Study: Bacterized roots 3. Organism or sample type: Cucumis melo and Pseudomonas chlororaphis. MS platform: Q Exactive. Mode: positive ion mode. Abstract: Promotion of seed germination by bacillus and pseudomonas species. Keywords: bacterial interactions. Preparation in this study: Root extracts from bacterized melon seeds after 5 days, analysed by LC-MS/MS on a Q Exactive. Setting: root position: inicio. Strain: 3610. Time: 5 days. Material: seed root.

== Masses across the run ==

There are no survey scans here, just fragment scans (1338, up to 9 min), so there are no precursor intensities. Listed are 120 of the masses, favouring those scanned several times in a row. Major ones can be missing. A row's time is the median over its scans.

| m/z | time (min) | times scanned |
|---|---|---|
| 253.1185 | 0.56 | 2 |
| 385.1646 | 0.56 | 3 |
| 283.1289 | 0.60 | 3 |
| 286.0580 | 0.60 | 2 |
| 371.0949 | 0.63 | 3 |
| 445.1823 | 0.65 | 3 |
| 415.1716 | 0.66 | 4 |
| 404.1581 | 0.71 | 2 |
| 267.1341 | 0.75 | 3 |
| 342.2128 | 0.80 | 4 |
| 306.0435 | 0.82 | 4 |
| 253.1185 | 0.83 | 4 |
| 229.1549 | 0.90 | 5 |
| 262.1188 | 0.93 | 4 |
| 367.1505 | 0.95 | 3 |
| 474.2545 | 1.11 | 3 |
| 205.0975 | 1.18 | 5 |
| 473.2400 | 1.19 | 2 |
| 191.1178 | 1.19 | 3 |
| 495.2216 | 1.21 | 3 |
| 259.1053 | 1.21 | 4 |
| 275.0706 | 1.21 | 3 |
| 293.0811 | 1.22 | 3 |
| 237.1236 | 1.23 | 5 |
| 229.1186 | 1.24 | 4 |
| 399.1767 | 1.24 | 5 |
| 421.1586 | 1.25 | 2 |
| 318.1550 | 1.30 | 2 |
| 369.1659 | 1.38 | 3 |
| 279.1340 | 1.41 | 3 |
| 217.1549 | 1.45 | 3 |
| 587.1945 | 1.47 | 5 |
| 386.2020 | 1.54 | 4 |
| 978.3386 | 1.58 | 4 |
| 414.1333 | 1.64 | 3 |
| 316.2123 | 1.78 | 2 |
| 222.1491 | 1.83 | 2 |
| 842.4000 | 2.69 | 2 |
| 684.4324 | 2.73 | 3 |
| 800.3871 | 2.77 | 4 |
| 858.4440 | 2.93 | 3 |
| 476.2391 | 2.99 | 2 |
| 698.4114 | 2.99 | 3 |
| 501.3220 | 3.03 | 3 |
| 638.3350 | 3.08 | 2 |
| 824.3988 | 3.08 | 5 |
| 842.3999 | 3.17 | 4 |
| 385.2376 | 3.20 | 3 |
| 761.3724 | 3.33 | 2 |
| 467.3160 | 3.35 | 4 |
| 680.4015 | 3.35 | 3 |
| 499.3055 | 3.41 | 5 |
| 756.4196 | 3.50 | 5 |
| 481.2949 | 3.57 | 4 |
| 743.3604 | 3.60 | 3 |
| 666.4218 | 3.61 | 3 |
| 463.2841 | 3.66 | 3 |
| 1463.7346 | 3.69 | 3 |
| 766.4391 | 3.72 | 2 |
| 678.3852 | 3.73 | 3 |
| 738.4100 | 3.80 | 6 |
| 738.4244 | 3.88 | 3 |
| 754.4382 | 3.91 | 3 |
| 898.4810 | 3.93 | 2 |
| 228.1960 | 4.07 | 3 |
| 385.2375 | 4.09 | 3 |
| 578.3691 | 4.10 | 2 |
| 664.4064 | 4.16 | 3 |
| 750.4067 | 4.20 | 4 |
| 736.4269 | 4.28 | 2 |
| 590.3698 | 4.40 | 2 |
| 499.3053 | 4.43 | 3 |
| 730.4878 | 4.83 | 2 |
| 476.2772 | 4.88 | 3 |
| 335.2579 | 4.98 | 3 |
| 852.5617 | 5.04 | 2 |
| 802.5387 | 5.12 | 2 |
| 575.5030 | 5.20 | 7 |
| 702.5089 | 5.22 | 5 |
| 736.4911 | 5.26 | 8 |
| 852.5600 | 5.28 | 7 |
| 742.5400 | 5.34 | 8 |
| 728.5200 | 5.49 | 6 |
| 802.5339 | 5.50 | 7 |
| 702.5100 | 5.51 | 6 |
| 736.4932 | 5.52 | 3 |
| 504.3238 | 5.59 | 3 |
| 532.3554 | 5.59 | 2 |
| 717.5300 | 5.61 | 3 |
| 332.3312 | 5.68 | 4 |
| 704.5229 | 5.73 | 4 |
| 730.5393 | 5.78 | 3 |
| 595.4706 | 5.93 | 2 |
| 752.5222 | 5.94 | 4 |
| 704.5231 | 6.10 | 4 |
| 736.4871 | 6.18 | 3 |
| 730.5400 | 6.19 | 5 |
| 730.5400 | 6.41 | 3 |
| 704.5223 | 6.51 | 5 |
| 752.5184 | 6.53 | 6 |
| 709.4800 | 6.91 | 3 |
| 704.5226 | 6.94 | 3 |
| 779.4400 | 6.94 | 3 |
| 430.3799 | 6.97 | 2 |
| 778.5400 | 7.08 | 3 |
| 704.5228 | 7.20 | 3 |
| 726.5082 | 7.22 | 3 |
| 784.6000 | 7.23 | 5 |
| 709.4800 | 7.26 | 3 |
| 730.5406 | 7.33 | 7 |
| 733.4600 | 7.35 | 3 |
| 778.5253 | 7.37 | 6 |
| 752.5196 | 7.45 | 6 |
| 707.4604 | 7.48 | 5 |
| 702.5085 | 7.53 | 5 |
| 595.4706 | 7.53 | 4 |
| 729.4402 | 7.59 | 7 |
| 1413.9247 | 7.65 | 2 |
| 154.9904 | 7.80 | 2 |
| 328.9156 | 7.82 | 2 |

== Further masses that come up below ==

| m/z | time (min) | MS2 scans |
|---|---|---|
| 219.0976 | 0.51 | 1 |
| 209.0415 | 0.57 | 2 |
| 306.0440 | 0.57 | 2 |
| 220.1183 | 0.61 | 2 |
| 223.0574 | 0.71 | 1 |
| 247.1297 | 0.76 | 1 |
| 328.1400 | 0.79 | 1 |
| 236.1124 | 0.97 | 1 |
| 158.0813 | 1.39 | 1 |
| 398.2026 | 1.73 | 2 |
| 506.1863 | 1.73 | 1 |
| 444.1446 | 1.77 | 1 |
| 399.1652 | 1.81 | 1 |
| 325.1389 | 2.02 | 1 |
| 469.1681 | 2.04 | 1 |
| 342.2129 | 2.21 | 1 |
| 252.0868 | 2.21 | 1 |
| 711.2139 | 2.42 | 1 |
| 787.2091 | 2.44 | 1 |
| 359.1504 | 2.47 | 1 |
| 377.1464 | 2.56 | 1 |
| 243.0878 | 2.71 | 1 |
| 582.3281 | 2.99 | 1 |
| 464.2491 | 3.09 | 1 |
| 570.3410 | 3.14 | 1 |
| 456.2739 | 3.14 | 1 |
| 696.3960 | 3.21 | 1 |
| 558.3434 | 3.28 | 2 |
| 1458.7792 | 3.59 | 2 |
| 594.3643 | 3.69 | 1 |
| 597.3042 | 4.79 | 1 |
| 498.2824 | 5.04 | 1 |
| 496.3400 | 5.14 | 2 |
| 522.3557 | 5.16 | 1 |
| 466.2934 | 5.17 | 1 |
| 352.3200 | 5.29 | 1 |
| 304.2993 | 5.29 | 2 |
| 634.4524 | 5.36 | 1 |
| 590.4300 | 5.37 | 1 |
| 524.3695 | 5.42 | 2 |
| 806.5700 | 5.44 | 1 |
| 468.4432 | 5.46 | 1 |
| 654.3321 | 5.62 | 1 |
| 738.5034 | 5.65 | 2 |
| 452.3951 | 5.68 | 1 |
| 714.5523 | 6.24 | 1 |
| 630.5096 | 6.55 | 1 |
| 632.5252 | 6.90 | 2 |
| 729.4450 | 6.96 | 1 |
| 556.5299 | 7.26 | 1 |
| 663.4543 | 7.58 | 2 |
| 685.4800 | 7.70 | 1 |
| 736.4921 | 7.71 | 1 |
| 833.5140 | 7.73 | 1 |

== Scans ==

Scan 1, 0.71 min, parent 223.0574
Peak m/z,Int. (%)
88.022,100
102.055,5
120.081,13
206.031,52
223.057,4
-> Fragments: 206.031 C7H12NO2S2+, 102.055 C4H8NO2+, 88.022 C3H6NS+. Tentatively 2-amino-4-(dimethylcarbamothioylsulfanyl)butanoic acid, CN(C)C(=S)SCCC(N)C(=O)O (C7H14N2O2S2, [M+H]+). Confidence 0.54. Class: Carboxylic acids and derivatives.
Candidates for C7H14N2O2S2 [M+H]+, with the chance of each: 54% 2-amino-4-(dimethylcarbamothioylsulfanyl)butanoic acid, CN(C)C(=S)SCCC(N)C(=O)O; 46% none of these

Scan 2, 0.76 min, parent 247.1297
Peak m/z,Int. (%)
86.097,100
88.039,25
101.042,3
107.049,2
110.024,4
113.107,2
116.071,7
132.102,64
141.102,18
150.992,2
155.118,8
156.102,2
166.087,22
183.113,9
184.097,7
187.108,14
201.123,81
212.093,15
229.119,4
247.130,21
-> Fragment formulas: 201.123 C9H17N2O3+, 86.097 C5H12N+. Formula C10H18N2O5, ion [M+H]+. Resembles aspartylleucine (CC(C)CC(NC(=O)C(N)CC(=O)O)C(=O)O) but not peak for peak; possibly an isomer.

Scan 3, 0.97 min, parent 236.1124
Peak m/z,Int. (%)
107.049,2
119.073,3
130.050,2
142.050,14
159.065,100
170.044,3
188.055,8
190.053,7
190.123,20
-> Peaks explained: 188.055 C7H10NO5+, 159.065 C7H11O4+. [M+NH4]+ of C9H14O6: triacetin, CC(=O)OCC(COC(C)=O)OC(C)=O. Confidence 0.94.
Candidates for C9H14O6 [M+NH4]+, with the chance of each: 94% triacetin, CC(=O)OCC(COC(C)=O)OC(C)=O; 6% none of these

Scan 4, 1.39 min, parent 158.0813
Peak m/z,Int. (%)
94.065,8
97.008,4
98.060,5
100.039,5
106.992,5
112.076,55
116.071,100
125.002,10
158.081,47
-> Fragments: 116.071 C5H10NO2+, 112.076 C6H10NO+, 98.060 C5H8NO+, 94.065 C6H8N+. [M+H]+ of C7H11NO3: N-acetylproline, CC(=O)N1CCCC1C(=O)O. Confidence 0.90. Class: Carboxylic acids and derivatives.
Candidates for C7H11NO3 [M+H]+, with the chance of each: 90% N-acetylproline, CC(=O)N1CCCC1C(=O)O; 10% none of these

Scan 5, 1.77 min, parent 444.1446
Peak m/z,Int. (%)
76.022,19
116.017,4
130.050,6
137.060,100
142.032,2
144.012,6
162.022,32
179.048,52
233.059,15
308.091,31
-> Level 2: C18H25N3O8S | [M+H]+ | N(CC(=O)O)C(=O)C(CS)NC(=O)CCC(NCc1ccc(O)c(OC)c1)C(=O)O

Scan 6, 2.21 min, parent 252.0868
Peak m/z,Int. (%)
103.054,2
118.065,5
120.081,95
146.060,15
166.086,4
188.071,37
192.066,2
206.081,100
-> Likely n-carboxyacetyl-d-phenylalanine, O=C(O)CC(=O)NC(Cc1ccccc1)C(=O)O (C12H13NO5, [M+H]+). Confidence 0.75. Class: Carboxylic acids and derivatives.
Candidates for C12H13NO5 [M+H]+, with the chance of each: 75% n-carboxyacetyl-d-phenylalanine, O=C(O)CC(=O)NC(Cc1ccccc1)C(=O)O; 25% none of these

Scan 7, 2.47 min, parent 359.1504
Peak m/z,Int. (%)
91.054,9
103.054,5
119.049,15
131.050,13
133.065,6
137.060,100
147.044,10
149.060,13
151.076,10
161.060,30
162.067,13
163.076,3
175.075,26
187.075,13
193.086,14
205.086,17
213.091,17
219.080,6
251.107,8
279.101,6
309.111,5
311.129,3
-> Peaks explained: 161.060 C10H9O2+, 137.060 C8H9O2+. Tentatively COc1cc(C(O)C(CO)Oc2ccc(C=CCO)cc2OC)ccc1O (C20H24O7, [M+H-H2O]+). Confidence 0.59.
Candidates for C20H24O7 [M+H-H2O]+, with the chance of each: 59% COc1cc(C(O)C(CO)Oc2ccc(C=CCO)cc2OC)ccc1O; 41% none of these

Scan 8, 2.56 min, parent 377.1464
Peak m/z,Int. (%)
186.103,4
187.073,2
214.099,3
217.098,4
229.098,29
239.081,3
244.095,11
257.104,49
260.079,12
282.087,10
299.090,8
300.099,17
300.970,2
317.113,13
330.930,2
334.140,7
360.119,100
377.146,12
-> Assigned product ions: 360.119 C17H18N3O6+, 317.113 C16H17N2O5+, 300.099 C15H14N3O4+, 282.087 C15H12N3O3+, 257.104 C13H13N4O2+, 229.098 C13H13N2O2+. Likely Riboflavin, Cc1cc2nc3c(=O)[nH]c(=O)nc-3n(CC(O)C(O)C(O)CO)c2cc1C (C17H20N4O6, [M+H]+). Confidence 0.83. Class: Pteridines and derivatives.
Candidates for C17H20N4O6 [M+H]+, with the chance of each: 83% Riboflavin, Cc1cc2nc3c(=O)[nH]c(=O)nc-3n(CC(O)C(O)C(O)CO)c2cc1C; 17% none of these

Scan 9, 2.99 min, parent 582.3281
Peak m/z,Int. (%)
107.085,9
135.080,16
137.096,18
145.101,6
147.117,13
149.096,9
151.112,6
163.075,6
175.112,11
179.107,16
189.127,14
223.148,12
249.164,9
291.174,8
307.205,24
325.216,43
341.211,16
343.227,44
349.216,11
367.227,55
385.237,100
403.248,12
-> Fragment formulas: 385.237 C24H33O4+, 343.227 C22H31O3+. Tentatively CC(=O)C1C(O)CC2(C)C3CC=C4C(CC(OC5OC(CO)C(O)C(O)C5O)C(=O)C4(C)C)C3(C)C(=O)CC12C or a related isomer (C30H44O10, [M+NH4]+). Confidence 0.51. Class: Steroids and steroid derivatives.
Candidates for C30H44O10 [M+NH4]+, with the chance of each: 39% CC(=O)C1C(O)CC2(C)C3CC=C4C(CC(OC5OC(CO)C(O)C(O)C5O)C(=O)C4(C)C)C3(C)C(=O)CC12C; 61% none of these

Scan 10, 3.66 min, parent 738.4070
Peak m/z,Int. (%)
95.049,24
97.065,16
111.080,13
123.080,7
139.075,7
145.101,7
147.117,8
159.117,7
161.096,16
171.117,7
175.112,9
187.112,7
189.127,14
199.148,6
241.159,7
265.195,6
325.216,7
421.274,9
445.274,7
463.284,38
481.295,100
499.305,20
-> Assigned product ions: 481.295 C30H41O5+, 161.096 C11H13O+, 95.049 C6H7O+. Putatively Cucurbitacin B 2-O-beta-D-glucoside (C38H56O13, [M+NH4]+): CC(=O)OC(C)(C)C=CC(=O)C(C)(O)C1C(O)CC2(C)C3CC=C4C(CC(OC5OC(CO)C(O)C(O)C5O)C(=O)C4(C)C)C3(C)C(=O)CC12C A positional isomer or stereoisomer could give the same spectrum.

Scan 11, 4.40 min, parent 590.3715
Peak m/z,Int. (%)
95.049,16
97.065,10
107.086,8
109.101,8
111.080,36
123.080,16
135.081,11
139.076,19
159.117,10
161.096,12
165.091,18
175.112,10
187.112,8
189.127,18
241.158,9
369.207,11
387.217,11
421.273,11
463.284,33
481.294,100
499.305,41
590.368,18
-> Fragment formulas: 499.305 C30H43O6+, 481.294 C30H41O5+, 463.284 C30H39O4+, 111.080 C7H11O+. Tentatively CCC(=O)OC(C)(C)C=CC(=O)C(C)(O)C1C(O)CC2(C)C3CC=C4C(CC(O)C(=O)C4(C)C)C3(C)C(=O)CC12C (C33H48O8, [M+NH4]+). Confidence 0.62. Class: Steroids and steroid derivatives.
Candidates for C33H48O8 [M+NH4]+, with the chance of each: 62% CCC(=O)OC(C)(C)C=CC(=O)C(C)(O)C1C(O)CC2(C)C3CC=C4C(CC(O)C(=O)C4(C)C)C3(C)C(=O)CC12C; 38% none of these

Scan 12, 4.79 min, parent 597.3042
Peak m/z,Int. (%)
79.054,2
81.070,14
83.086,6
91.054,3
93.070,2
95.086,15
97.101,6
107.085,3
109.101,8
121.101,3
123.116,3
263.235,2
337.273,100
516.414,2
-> Assigned ions: 337.273 C21H37O3+, 95.086 C7H11+, 81.070 C6H9+. A weak lead: LPI 18:2, C27H49O12P, [M+H]+. Confidence 0.66.

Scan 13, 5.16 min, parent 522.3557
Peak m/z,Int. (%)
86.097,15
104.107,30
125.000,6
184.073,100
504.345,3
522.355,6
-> Peaks explained: 184.073 C5H15NO4P+, 104.107 C5H14NO+. Fragments are those of a lysophosphatidylcholine. Mass fits LPC 18:1, C26H52NO7P, as [M+H]+.

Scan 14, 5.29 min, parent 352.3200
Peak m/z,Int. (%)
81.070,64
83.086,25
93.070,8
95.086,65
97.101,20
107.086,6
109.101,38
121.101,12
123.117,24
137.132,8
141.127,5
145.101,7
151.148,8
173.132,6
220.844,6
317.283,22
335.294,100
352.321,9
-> Fragments: 335.294 C22H39O2+, 123.117 C9H15+, 109.101 C8H13+, 95.086 C7H11+, 83.086 C6H11+, 81.070 C6H9+. A weak lead: FA 22:3, C22H38O2, [M+NH4]+. Confidence 0.54.

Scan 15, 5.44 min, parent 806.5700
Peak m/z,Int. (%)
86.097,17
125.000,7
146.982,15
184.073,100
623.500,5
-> Peaks explained: 623.500 C34H72O7P+, 184.073 C5H15NO4P+, 125.000 C2H6O4P+, 86.097 C5H12N+. Lipid PC 38:6 (C46H80NO8P, [M+H]+); chains and positions are not fixed. Confidence 0.96.

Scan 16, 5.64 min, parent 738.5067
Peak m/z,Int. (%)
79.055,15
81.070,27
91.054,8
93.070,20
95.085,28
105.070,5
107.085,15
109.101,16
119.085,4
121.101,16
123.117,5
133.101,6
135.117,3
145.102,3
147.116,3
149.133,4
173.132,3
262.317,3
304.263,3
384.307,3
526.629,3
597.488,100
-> Peaks explained: 597.488 C39H65O4+, 95.085 C7H11+. PE 36:5, C41H72NO8P, [M+H]+; phosphatidylethanolamine by its class-specific fragments.

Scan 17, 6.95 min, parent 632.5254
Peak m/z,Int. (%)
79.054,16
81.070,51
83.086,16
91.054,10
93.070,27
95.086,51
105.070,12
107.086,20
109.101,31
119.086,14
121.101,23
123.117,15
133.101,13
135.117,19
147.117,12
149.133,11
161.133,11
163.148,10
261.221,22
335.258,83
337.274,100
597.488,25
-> Peaks explained: 337.274 C21H37O3+, 335.258 C21H35O3+, 109.101 C8H13+, 95.086 C7H11+, 93.070 C7H9+, 81.070 C6H9+. The fragments point to diacylglycerol: DG 18:2_18:3, C39H66O5, [M+NH4]+.

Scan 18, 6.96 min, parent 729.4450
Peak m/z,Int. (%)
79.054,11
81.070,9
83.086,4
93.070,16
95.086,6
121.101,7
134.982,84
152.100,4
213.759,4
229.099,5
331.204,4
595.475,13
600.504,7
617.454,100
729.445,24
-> Assigned product ions: 595.475 C39H63O4+, 134.982 CH5NaO4P+, 93.070 C7H9+, 79.054 C6H7+. Tentatively CCC=CCC=CCC=CCCCCCCCC(=O)OCC(COP(=O)(O)OC)OC(=O)CCCCCCCC=CCC=CCC=CCC or a related isomer (C40H67O8P, [M+Na]+). Confidence 0.51. Class: Glycerophospholipids.

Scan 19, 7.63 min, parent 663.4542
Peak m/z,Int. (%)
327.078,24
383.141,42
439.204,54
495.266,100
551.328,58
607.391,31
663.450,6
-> Fragments: 551.328 C34H48O4P+, 495.266 C30H40O4P+, 439.204 C26H32O4P+. [M+H]+, C42H63O4P, CC(C)(C)c1ccc(OP(=O)(Oc2ccc(C(C)(C)C)cc2C(C)(C)C)Oc2ccc(C(C)(C)C)cc2C(C)(C)C)c(C(C)(C)C)c1, Tris(2,4-di-tert-butylphenyl)phosphate [level 2]

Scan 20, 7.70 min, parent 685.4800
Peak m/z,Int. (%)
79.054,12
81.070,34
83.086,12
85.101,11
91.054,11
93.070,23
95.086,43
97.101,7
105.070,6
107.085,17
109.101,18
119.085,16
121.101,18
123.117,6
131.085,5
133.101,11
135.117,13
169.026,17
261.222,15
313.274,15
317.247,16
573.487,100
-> Fragment formulas: 573.487 C37H65O4+, 95.086 C7H11+, 81.070 C6H9+. Tentatively CCC=CCC=CCC=CCCCCCCCC(=O)OC(COC(=O)CCCCCCCCCCCCCCC)COP(=O)(O)OC or a related isomer (C38H69O8P, [M+H]+). Confidence 0.56.

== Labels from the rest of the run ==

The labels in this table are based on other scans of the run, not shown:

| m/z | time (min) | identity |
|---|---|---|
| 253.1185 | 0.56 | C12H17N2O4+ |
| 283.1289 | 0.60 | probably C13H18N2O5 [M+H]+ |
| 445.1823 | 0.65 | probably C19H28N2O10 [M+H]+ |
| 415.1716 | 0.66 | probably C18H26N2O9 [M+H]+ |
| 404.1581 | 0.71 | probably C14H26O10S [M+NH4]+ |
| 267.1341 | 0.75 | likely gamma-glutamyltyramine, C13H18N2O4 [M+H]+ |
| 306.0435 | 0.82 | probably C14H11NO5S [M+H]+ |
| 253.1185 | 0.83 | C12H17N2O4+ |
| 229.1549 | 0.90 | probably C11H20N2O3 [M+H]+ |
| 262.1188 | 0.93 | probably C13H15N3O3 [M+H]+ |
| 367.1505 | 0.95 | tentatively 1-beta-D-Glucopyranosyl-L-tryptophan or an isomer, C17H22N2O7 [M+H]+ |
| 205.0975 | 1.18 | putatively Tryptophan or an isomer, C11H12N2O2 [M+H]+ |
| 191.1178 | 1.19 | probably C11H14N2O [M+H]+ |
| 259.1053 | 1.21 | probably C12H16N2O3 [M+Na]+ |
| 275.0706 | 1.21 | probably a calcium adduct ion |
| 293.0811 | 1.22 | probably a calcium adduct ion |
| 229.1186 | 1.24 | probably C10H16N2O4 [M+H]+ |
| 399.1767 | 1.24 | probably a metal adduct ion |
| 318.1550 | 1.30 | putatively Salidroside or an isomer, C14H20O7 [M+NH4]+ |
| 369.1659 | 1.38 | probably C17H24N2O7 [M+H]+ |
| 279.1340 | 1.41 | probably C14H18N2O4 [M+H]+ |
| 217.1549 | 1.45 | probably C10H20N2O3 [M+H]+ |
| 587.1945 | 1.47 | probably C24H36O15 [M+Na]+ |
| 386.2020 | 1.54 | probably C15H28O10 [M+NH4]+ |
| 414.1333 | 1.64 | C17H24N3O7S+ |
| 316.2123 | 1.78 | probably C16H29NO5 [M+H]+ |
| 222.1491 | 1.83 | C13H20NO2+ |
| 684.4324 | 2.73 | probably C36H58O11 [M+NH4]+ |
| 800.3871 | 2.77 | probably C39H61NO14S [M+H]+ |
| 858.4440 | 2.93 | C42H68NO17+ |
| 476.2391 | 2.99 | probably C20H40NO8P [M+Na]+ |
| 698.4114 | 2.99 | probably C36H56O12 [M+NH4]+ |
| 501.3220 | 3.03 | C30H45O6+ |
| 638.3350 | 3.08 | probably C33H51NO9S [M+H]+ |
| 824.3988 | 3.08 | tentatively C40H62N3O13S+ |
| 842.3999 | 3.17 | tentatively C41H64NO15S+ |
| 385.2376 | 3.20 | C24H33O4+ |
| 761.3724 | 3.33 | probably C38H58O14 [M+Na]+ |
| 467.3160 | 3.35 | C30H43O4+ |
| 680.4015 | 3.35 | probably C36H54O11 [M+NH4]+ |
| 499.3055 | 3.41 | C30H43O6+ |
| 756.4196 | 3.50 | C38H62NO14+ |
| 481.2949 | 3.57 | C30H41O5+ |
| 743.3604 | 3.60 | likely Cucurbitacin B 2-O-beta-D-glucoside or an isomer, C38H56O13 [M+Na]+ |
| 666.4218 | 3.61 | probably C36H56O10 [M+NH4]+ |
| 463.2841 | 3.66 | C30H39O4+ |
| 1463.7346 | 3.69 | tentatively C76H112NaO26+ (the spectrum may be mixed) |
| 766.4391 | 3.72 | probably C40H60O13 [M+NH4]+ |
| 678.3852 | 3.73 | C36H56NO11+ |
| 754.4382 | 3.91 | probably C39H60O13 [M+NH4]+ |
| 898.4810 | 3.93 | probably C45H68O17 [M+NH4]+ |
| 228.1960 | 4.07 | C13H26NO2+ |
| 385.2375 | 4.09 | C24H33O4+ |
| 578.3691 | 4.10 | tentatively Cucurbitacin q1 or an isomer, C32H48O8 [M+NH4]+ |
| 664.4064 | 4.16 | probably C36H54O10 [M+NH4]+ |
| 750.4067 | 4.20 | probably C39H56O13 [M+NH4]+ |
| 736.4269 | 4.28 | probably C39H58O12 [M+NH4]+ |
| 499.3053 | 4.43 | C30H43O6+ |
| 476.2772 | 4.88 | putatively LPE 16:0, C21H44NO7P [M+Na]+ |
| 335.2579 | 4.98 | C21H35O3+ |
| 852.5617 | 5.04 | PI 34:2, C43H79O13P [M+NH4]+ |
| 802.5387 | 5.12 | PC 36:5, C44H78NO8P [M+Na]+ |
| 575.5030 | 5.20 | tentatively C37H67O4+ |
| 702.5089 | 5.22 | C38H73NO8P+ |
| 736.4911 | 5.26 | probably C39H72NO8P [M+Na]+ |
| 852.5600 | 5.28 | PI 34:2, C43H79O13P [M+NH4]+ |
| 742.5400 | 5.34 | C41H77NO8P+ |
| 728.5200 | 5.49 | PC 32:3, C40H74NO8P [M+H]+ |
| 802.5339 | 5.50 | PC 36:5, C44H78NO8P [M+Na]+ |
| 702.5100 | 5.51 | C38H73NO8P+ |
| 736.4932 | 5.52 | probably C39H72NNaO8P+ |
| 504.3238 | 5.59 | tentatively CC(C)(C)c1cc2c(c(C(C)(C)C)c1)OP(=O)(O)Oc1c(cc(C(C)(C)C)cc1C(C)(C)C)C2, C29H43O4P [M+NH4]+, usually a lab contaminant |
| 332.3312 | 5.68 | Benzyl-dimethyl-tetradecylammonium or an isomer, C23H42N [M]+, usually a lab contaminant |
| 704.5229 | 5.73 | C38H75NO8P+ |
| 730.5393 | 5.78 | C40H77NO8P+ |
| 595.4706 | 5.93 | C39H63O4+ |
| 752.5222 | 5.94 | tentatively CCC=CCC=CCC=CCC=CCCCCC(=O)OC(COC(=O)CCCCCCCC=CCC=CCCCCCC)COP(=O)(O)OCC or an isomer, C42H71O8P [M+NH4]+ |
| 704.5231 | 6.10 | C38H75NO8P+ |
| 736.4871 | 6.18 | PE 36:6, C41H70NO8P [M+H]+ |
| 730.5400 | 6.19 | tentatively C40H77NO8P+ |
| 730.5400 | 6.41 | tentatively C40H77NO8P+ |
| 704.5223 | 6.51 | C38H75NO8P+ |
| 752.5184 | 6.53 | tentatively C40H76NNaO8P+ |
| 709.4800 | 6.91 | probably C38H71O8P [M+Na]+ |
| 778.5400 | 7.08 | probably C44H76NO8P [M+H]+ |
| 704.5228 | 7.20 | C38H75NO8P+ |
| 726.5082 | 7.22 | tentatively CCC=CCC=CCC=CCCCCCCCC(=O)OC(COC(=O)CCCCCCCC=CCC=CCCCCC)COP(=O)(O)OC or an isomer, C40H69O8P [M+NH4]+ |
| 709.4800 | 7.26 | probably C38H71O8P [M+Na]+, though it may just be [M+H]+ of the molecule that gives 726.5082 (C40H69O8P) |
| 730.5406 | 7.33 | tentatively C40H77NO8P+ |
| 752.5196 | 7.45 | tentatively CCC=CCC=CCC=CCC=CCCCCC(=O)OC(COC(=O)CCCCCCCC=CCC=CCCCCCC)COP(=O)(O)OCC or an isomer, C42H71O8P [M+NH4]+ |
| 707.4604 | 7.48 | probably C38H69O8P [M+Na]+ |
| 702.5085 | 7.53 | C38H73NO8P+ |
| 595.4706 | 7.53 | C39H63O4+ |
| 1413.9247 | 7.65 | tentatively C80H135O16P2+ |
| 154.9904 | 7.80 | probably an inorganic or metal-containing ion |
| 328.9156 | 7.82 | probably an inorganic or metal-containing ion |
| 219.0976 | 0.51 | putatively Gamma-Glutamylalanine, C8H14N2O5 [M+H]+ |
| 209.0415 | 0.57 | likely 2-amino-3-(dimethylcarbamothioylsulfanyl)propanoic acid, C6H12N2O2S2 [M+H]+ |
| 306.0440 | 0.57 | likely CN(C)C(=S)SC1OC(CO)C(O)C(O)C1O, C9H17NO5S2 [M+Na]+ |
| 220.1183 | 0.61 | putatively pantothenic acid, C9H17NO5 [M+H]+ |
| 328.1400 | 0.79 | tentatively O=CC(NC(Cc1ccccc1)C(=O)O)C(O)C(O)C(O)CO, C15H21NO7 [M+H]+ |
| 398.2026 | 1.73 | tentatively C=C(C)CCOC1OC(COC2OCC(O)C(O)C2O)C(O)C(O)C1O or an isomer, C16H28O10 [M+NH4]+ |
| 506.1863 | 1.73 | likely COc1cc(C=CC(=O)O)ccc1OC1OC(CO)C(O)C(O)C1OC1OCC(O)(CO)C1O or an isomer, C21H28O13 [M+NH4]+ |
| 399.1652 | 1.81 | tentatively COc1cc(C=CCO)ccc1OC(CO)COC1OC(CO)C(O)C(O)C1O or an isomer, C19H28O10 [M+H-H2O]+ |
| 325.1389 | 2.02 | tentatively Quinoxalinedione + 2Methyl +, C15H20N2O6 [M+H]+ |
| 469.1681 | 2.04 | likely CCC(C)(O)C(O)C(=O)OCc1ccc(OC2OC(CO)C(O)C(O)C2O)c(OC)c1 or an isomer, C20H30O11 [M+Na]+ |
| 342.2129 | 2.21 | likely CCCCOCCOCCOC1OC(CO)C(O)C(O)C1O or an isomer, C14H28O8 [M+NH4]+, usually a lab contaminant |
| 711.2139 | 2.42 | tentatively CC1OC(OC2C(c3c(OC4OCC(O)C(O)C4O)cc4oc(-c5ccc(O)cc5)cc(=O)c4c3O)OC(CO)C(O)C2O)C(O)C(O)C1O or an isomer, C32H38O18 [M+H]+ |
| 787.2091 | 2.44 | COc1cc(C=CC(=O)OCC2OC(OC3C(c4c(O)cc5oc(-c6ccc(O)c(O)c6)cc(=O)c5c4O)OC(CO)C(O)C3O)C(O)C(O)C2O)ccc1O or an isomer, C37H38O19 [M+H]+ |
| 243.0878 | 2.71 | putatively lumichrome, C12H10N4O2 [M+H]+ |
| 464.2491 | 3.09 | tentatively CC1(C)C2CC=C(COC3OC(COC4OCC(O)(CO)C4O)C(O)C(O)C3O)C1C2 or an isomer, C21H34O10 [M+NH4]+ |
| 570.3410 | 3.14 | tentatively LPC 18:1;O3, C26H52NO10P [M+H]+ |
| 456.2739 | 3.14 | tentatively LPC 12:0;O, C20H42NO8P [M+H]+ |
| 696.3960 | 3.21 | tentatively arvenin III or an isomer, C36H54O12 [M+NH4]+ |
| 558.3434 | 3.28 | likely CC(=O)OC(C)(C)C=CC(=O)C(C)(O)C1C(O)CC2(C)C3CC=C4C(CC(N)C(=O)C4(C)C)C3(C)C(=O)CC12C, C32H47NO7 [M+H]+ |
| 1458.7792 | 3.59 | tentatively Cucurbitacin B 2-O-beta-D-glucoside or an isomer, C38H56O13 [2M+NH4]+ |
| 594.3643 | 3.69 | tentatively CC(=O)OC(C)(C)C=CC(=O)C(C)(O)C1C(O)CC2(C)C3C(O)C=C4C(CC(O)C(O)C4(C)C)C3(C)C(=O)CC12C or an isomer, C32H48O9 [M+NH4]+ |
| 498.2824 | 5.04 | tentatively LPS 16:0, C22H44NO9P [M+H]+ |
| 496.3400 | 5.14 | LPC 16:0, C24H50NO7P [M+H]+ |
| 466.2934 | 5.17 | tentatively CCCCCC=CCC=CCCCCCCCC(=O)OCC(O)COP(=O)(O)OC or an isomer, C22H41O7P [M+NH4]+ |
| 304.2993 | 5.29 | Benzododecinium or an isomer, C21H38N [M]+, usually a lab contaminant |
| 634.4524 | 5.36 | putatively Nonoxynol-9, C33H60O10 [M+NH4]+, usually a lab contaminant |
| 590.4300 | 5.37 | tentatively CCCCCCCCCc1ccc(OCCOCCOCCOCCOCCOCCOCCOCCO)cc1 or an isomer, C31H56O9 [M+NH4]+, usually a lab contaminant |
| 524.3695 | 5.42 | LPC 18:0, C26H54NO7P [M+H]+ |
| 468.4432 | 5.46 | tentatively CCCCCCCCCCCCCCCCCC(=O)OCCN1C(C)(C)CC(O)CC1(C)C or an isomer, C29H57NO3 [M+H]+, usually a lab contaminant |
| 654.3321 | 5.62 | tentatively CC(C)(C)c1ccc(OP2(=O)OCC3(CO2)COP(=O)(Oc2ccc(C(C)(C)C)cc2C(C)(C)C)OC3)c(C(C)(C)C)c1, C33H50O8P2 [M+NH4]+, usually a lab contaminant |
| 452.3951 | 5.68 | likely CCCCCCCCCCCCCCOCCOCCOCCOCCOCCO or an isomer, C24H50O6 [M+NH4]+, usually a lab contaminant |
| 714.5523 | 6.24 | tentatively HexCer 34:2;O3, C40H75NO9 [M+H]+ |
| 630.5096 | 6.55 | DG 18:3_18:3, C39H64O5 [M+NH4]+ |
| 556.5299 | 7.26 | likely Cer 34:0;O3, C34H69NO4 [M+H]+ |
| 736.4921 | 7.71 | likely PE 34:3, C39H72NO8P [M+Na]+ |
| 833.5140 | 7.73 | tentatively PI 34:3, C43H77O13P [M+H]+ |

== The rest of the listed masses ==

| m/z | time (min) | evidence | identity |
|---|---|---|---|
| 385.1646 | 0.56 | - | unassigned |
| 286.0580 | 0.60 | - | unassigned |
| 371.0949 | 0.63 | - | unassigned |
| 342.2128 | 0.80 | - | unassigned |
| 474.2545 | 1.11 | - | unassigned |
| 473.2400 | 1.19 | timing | probably [2M+H]+ of the molecule that gives 259.1053 (C12H16N2O3) |
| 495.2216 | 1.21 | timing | probably [2M+Na]+ of the molecule that gives 259.1053 (C12H16N2O3) |
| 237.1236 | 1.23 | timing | probably [M+H]+ of the molecule that gives 259.1053 (C12H16N2O3) |
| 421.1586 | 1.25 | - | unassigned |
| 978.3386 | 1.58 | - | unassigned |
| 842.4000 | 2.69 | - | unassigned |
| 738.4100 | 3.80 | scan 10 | putatively Cucurbitacin B 2-O-beta-D-glucoside or an isomer, C38H56O13 [M+NH4]+ |
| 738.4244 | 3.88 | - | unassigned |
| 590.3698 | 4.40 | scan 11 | tentatively CCC(=O)OC(C)(C)C=CC(=O)C(C)(O)C1C(O)CC2(C)C3CC=C4C(CC(O)C(=O)C4(C)C)C3(C)C(=O)CC12C, C33H48O8 [M+NH4]+ |
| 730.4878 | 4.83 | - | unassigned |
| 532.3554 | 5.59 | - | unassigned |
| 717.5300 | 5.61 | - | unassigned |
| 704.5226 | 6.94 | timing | probably [M+NH4]+ of the molecule that gives 709.4800 (C38H71O8P) |
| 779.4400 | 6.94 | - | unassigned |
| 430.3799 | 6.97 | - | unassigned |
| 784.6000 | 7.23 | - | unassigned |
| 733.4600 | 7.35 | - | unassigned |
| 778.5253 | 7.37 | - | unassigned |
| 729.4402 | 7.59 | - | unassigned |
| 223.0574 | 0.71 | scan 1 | tentatively 2-amino-4-(dimethylcarbamothioylsulfanyl)butanoic acid, C7H14N2O2S2 [M+H]+ |
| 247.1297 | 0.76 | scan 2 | tentatively aspartylleucine or an isomer, C10H18N2O5 [M+H]+ |
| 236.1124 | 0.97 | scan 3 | triacetin, C9H14O6 [M+NH4]+ |
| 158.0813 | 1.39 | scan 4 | N-acetylproline, C7H11NO3 [M+H]+ |
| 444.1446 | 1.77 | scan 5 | putatively COc1cc(CNC(CCC(=O)NC(CS)C(=O)NCC(=O)O)C(=O)O)ccc1O, C18H25N3O8S [M+H]+ |
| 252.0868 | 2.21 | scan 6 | likely n-carboxyacetyl-d-phenylalanine, C12H13NO5 [M+H]+ |
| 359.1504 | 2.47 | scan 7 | tentatively COc1cc(C(O)C(CO)Oc2ccc(C=CCO)cc2OC)ccc1O, C20H24O7 [M+H-H2O]+ |
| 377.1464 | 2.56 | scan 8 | likely Riboflavin, C17H20N4O6 [M+H]+ |
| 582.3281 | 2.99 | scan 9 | tentatively CC(=O)C1C(O)CC2(C)C3CC=C4C(CC(OC5OC(CO)C(O)C(O)C5O)C(=O)C4(C)C)C3(C)C(=O)CC12C or an isomer, C30H44O10 [M+NH4]+ |
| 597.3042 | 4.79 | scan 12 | tentatively LPI 18:2, C27H49O12P [M+H]+ |
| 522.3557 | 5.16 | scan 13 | LPC 18:1, C26H52NO7P [M+H]+ |
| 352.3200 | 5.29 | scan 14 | tentatively FA 22:3, C22H38O2 [M+NH4]+ |
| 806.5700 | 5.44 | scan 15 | PC 38:6, C46H80NO8P [M+H]+ |
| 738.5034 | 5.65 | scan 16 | PE 36:5, C41H72NO8P [M+H]+ |
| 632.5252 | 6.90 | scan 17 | DG 18:2_18:3, C39H66O5 [M+NH4]+ |
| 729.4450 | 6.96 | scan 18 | tentatively CCC=CCC=CCC=CCCCCCCCC(=O)OCC(COP(=O)(O)OC)OC(=O)CCCCCCCC=CCC=CCC=CCC or an isomer, C40H67O8P [M+Na]+ |
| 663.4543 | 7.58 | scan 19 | putatively Tris(2,4-di-tert-butylphenyl)phosphate, C42H63O4P [M+H]+, usually a lab contaminant |
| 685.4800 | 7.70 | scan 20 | tentatively CCC=CCC=CCC=CCCCCCCCC(=O)OC(COC(=O)CCCCCCCCCCCCCCC)COP(=O)(O)OC or an isomer, C38H69O8P [M+H]+ |

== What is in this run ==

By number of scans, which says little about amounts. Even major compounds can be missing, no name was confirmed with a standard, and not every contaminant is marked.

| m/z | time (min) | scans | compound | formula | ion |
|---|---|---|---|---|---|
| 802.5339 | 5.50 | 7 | PC 36:5 | C44H78NO8P | [M+Na]+ |
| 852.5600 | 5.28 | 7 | PI 34:2 | C43H79O13P | [M+NH4]+ |
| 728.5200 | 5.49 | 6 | PC 32:3 | C40H74NO8P | [M+H]+ |
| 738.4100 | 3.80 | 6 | putatively Cucurbitacin B 2-O-beta-D-glucoside or an isomer | C38H56O13 | [M+NH4]+ |
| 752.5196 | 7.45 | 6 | tentatively CCC=CCC=CCC=CCC=CCCCCC(=O)OC(COC(=O)CCCCCCCC=CCC=CCCCCCC)COP(=O)(O)OCC or an isomer | C42H71O8P | [M+NH4]+ |
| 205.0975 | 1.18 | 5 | putatively Tryptophan or an isomer | C11H12N2O2 | [M+H]+ |
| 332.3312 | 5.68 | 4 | Benzyl-dimethyl-tetradecylammonium or an isomer, usually a lab contaminant | C23H42N | [M]+ |
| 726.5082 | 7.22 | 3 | tentatively CCC=CCC=CCC=CCCCCCCCC(=O)OC(COC(=O)CCCCCCCC=CCC=CCCCCC)COP(=O)(O)OC or an isomer | C40H69O8P | [M+NH4]+ |
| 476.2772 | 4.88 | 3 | putatively LPE 16:0 | C21H44NO7P | [M+Na]+ |
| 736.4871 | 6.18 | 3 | PE 36:6 | C41H70NO8P | [M+H]+ |
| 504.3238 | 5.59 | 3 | tentatively CC(C)(C)c1cc2c(c(C(C)(C)C)c1)OP(=O)(O)Oc1c(cc(C(C)(C)C)cc1C(C)(C)C)C2, usually a lab contaminant | C29H43O4P | [M+NH4]+ |
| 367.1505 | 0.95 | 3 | tentatively 1-beta-D-Glucopyranosyl-L-tryptophan or an isomer | C17H22N2O7 | [M+H]+ |
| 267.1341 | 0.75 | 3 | likely gamma-glutamyltyramine | C13H18N2O4 | [M+H]+ |
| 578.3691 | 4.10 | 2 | tentatively Cucurbitacin q1 or an isomer | C32H48O8 | [M+NH4]+ |
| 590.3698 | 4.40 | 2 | tentatively CCC(=O)OC(C)(C)C=CC(=O)C(C)(O)C1C(O)CC2(C)C3CC=C4C(CC(O)C(=O)C4(C)C)C3(C)C(=O)CC12C | C33H48O8 | [M+NH4]+ |
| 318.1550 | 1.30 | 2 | putatively Salidroside or an isomer | C14H20O7 | [M+NH4]+ |
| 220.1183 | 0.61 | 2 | putatively pantothenic acid | C9H17NO5 | [M+H]+ |
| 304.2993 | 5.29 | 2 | Benzododecinium or an isomer, usually a lab contaminant | C21H38N | [M]+ |
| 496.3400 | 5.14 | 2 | LPC 16:0 | C24H50NO7P | [M+H]+ |
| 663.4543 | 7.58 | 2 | putatively Tris(2,4-di-tert-butylphenyl)phosphate, usually a lab contaminant | C42H63O4P | [M+H]+ |
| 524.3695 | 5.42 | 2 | LPC 18:0 | C26H54NO7P | [M+H]+ |
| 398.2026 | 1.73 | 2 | tentatively C=C(C)CCOC1OC(COC2OCC(O)C(O)C2O)C(O)C(O)C1O or an isomer | C16H28O10 | [M+NH4]+ |
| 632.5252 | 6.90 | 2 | DG 18:2_18:3 | C39H66O5 | [M+NH4]+ |
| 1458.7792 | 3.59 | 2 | tentatively Cucurbitacin B 2-O-beta-D-glucoside or an isomer | C38H56O13 | [2M+NH4]+ |
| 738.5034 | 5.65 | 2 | PE 36:5 | C41H72NO8P | [M+H]+ |
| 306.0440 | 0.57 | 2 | likely CN(C)C(=S)SC1OC(CO)C(O)C(O)C1O | C9H17NO5S2 | [M+Na]+ |
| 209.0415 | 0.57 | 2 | likely 2-amino-3-(dimethylcarbamothioylsulfanyl)propanoic acid | C6H12N2O2S2 | [M+H]+ |
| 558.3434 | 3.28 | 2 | likely CC(=O)OC(C)(C)C=CC(=O)C(C)(O)C1C(O)CC2(C)C3CC=C4C(CC(N)C(=O)C4(C)C)C3(C)C(=O)CC12C | C32H47NO7 | [M+H]+ |
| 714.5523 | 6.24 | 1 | tentatively HexCer 34:2;O3 | C40H75NO9 | [M+H]+ |
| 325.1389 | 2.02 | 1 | tentatively Quinoxalinedione + 2Methyl + | C15H20N2O6 | [M+H]+ |
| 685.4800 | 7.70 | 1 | tentatively CCC=CCC=CCC=CCCCCCCCC(=O)OC(COC(=O)CCCCCCCCCCCCCCC)COP(=O)(O)OC or an isomer | C38H69O8P | [M+H]+ |
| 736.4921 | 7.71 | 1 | likely PE 34:3 | C39H72NO8P | [M+Na]+ |
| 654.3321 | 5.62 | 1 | tentatively CC(C)(C)c1ccc(OP2(=O)OCC3(CO2)COP(=O)(Oc2ccc(C(C)(C)C)cc2C(C)(C)C)OC3)c(C(C)(C)C)c1, usually a lab contaminant | C33H50O8P2 | [M+NH4]+ |
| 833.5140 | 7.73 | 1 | tentatively PI 34:3 | C43H77O13P | [M+H]+ |
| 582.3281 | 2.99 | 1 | tentatively CC(=O)C1C(O)CC2(C)C3CC=C4C(CC(OC5OC(CO)C(O)C(O)C5O)C(=O)C4(C)C)C3(C)C(=O)CC12C or an isomer | C30H44O10 | [M+NH4]+ |
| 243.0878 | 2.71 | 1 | putatively lumichrome | C12H10N4O2 | [M+H]+ |
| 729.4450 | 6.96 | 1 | tentatively CCC=CCC=CCC=CCCCCCCCC(=O)OCC(COP(=O)(O)OC)OC(=O)CCCCCCCC=CCC=CCC=CCC or an isomer | C40H67O8P | [M+Na]+ |
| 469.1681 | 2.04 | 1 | likely CCC(C)(O)C(O)C(=O)OCc1ccc(OC2OC(CO)C(O)C(O)C2O)c(OC)c1 or an isomer | C20H30O11 | [M+Na]+ |
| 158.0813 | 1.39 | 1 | N-acetylproline | C7H11NO3 | [M+H]+ |
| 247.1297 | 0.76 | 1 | tentatively aspartylleucine or an isomer | C10H18N2O5 | [M+H]+ |
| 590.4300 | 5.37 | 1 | tentatively CCCCCCCCCc1ccc(OCCOCCOCCOCCOCCOCCOCCOCCO)cc1 or an isomer, usually a lab contaminant | C31H56O9 | [M+NH4]+ |
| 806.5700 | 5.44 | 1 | PC 38:6 | C46H80NO8P | [M+H]+ |
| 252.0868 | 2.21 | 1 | likely n-carboxyacetyl-d-phenylalanine | C12H13NO5 | [M+H]+ |
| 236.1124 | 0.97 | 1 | triacetin | C9H14O6 | [M+NH4]+ |
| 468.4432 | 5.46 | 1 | tentatively CCCCCCCCCCCCCCCCCC(=O)OCCN1C(C)(C)CC(O)CC1(C)C or an isomer, usually a lab contaminant | C29H57NO3 | [M+H]+ |
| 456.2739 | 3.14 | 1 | tentatively LPC 12:0;O | C20H42NO8P | [M+H]+ |
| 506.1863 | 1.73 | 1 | likely COc1cc(C=CC(=O)O)ccc1OC1OC(CO)C(O)C(O)C1OC1OCC(O)(CO)C1O or an isomer | C21H28O13 | [M+NH4]+ |
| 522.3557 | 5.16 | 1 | LPC 18:1 | C26H52NO7P | [M+H]+ |
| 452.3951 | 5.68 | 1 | likely CCCCCCCCCCCCCCOCCOCCOCCOCCOCCO or an isomer, usually a lab contaminant | C24H50O6 | [M+NH4]+ |
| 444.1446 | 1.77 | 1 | putatively COc1cc(CNC(CCC(=O)NC(CS)C(=O)NCC(=O)O)C(=O)O)ccc1O | C18H25N3O8S | [M+H]+ |
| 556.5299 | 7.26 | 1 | likely Cer 34:0;O3 | C34H69NO4 | [M+H]+ |
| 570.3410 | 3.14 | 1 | tentatively LPC 18:1;O3 | C26H52NO10P | [M+H]+ |
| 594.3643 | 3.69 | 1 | tentatively CC(=O)OC(C)(C)C=CC(=O)C(C)(O)C1C(O)CC2(C)C3C(O)C=C4C(CC(O)C(O)C4(C)C)C3(C)C(=O)CC12C or an isomer | C32H48O9 | [M+NH4]+ |
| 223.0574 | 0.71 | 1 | tentatively 2-amino-4-(dimethylcarbamothioylsulfanyl)butanoic acid | C7H14N2O2S2 | [M+H]+ |
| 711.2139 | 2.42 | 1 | tentatively CC1OC(OC2C(c3c(OC4OCC(O)C(O)C4O)cc4oc(-c5ccc(O)cc5)cc(=O)c4c3O)OC(CO)C(O)C2O)C(O)C(O)C1O or an isomer | C32H38O18 | [M+H]+ |
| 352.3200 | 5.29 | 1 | tentatively FA 22:3 | C22H38O2 | [M+NH4]+ |
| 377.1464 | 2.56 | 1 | likely Riboflavin | C17H20N4O6 | [M+H]+ |
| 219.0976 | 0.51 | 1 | putatively Gamma-Glutamylalanine | C8H14N2O5 | [M+H]+ |
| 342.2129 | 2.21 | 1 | likely CCCCOCCOCCOC1OC(CO)C(O)C(O)C1O or an isomer, usually a lab contaminant | C14H28O8 | [M+NH4]+ |
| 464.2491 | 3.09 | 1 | tentatively CC1(C)C2CC=C(COC3OC(COC4OCC(O)(CO)C4O)C(O)C(O)C3O)C1C2 or an isomer | C21H34O10 | [M+NH4]+ |
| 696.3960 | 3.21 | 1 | tentatively arvenin III or an isomer | C36H54O12 | [M+NH4]+ |
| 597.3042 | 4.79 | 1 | tentatively LPI 18:2 | C27H49O12P | [M+H]+ |
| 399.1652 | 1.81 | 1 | tentatively COc1cc(C=CCO)ccc1OC(CO)COC1OC(CO)C(O)C(O)C1O or an isomer | C19H28O10 | [M+H-H2O]+ |
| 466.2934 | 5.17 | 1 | tentatively CCCCCC=CCC=CCCCCCCCC(=O)OCC(O)COP(=O)(O)OC or an isomer | C22H41O7P | [M+NH4]+ |
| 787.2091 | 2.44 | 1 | COc1cc(C=CC(=O)OCC2OC(OC3C(c4c(O)cc5oc(-c6ccc(O)c(O)c6)cc(=O)c5c4O)OC(CO)C(O)C3O)C(O)C(O)C2O)ccc1O or an isomer | C37H38O19 | [M+H]+ |
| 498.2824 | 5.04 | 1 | tentatively LPS 16:0 | C22H44NO9P | [M+H]+ |
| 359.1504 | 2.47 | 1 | tentatively COc1cc(C(O)C(CO)Oc2ccc(C=CCO)cc2OC)ccc1O | C20H24O7 | [M+H-H2O]+ |
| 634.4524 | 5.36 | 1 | putatively Nonoxynol-9, usually a lab contaminant | C33H60O10 | [M+NH4]+ |
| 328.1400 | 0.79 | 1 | tentatively O=CC(NC(Cc1ccccc1)C(=O)O)C(O)C(O)C(O)CO | C15H21NO7 | [M+H]+ |
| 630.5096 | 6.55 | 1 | DG 18:3_18:3 | C39H64O5 | [M+NH4]+ |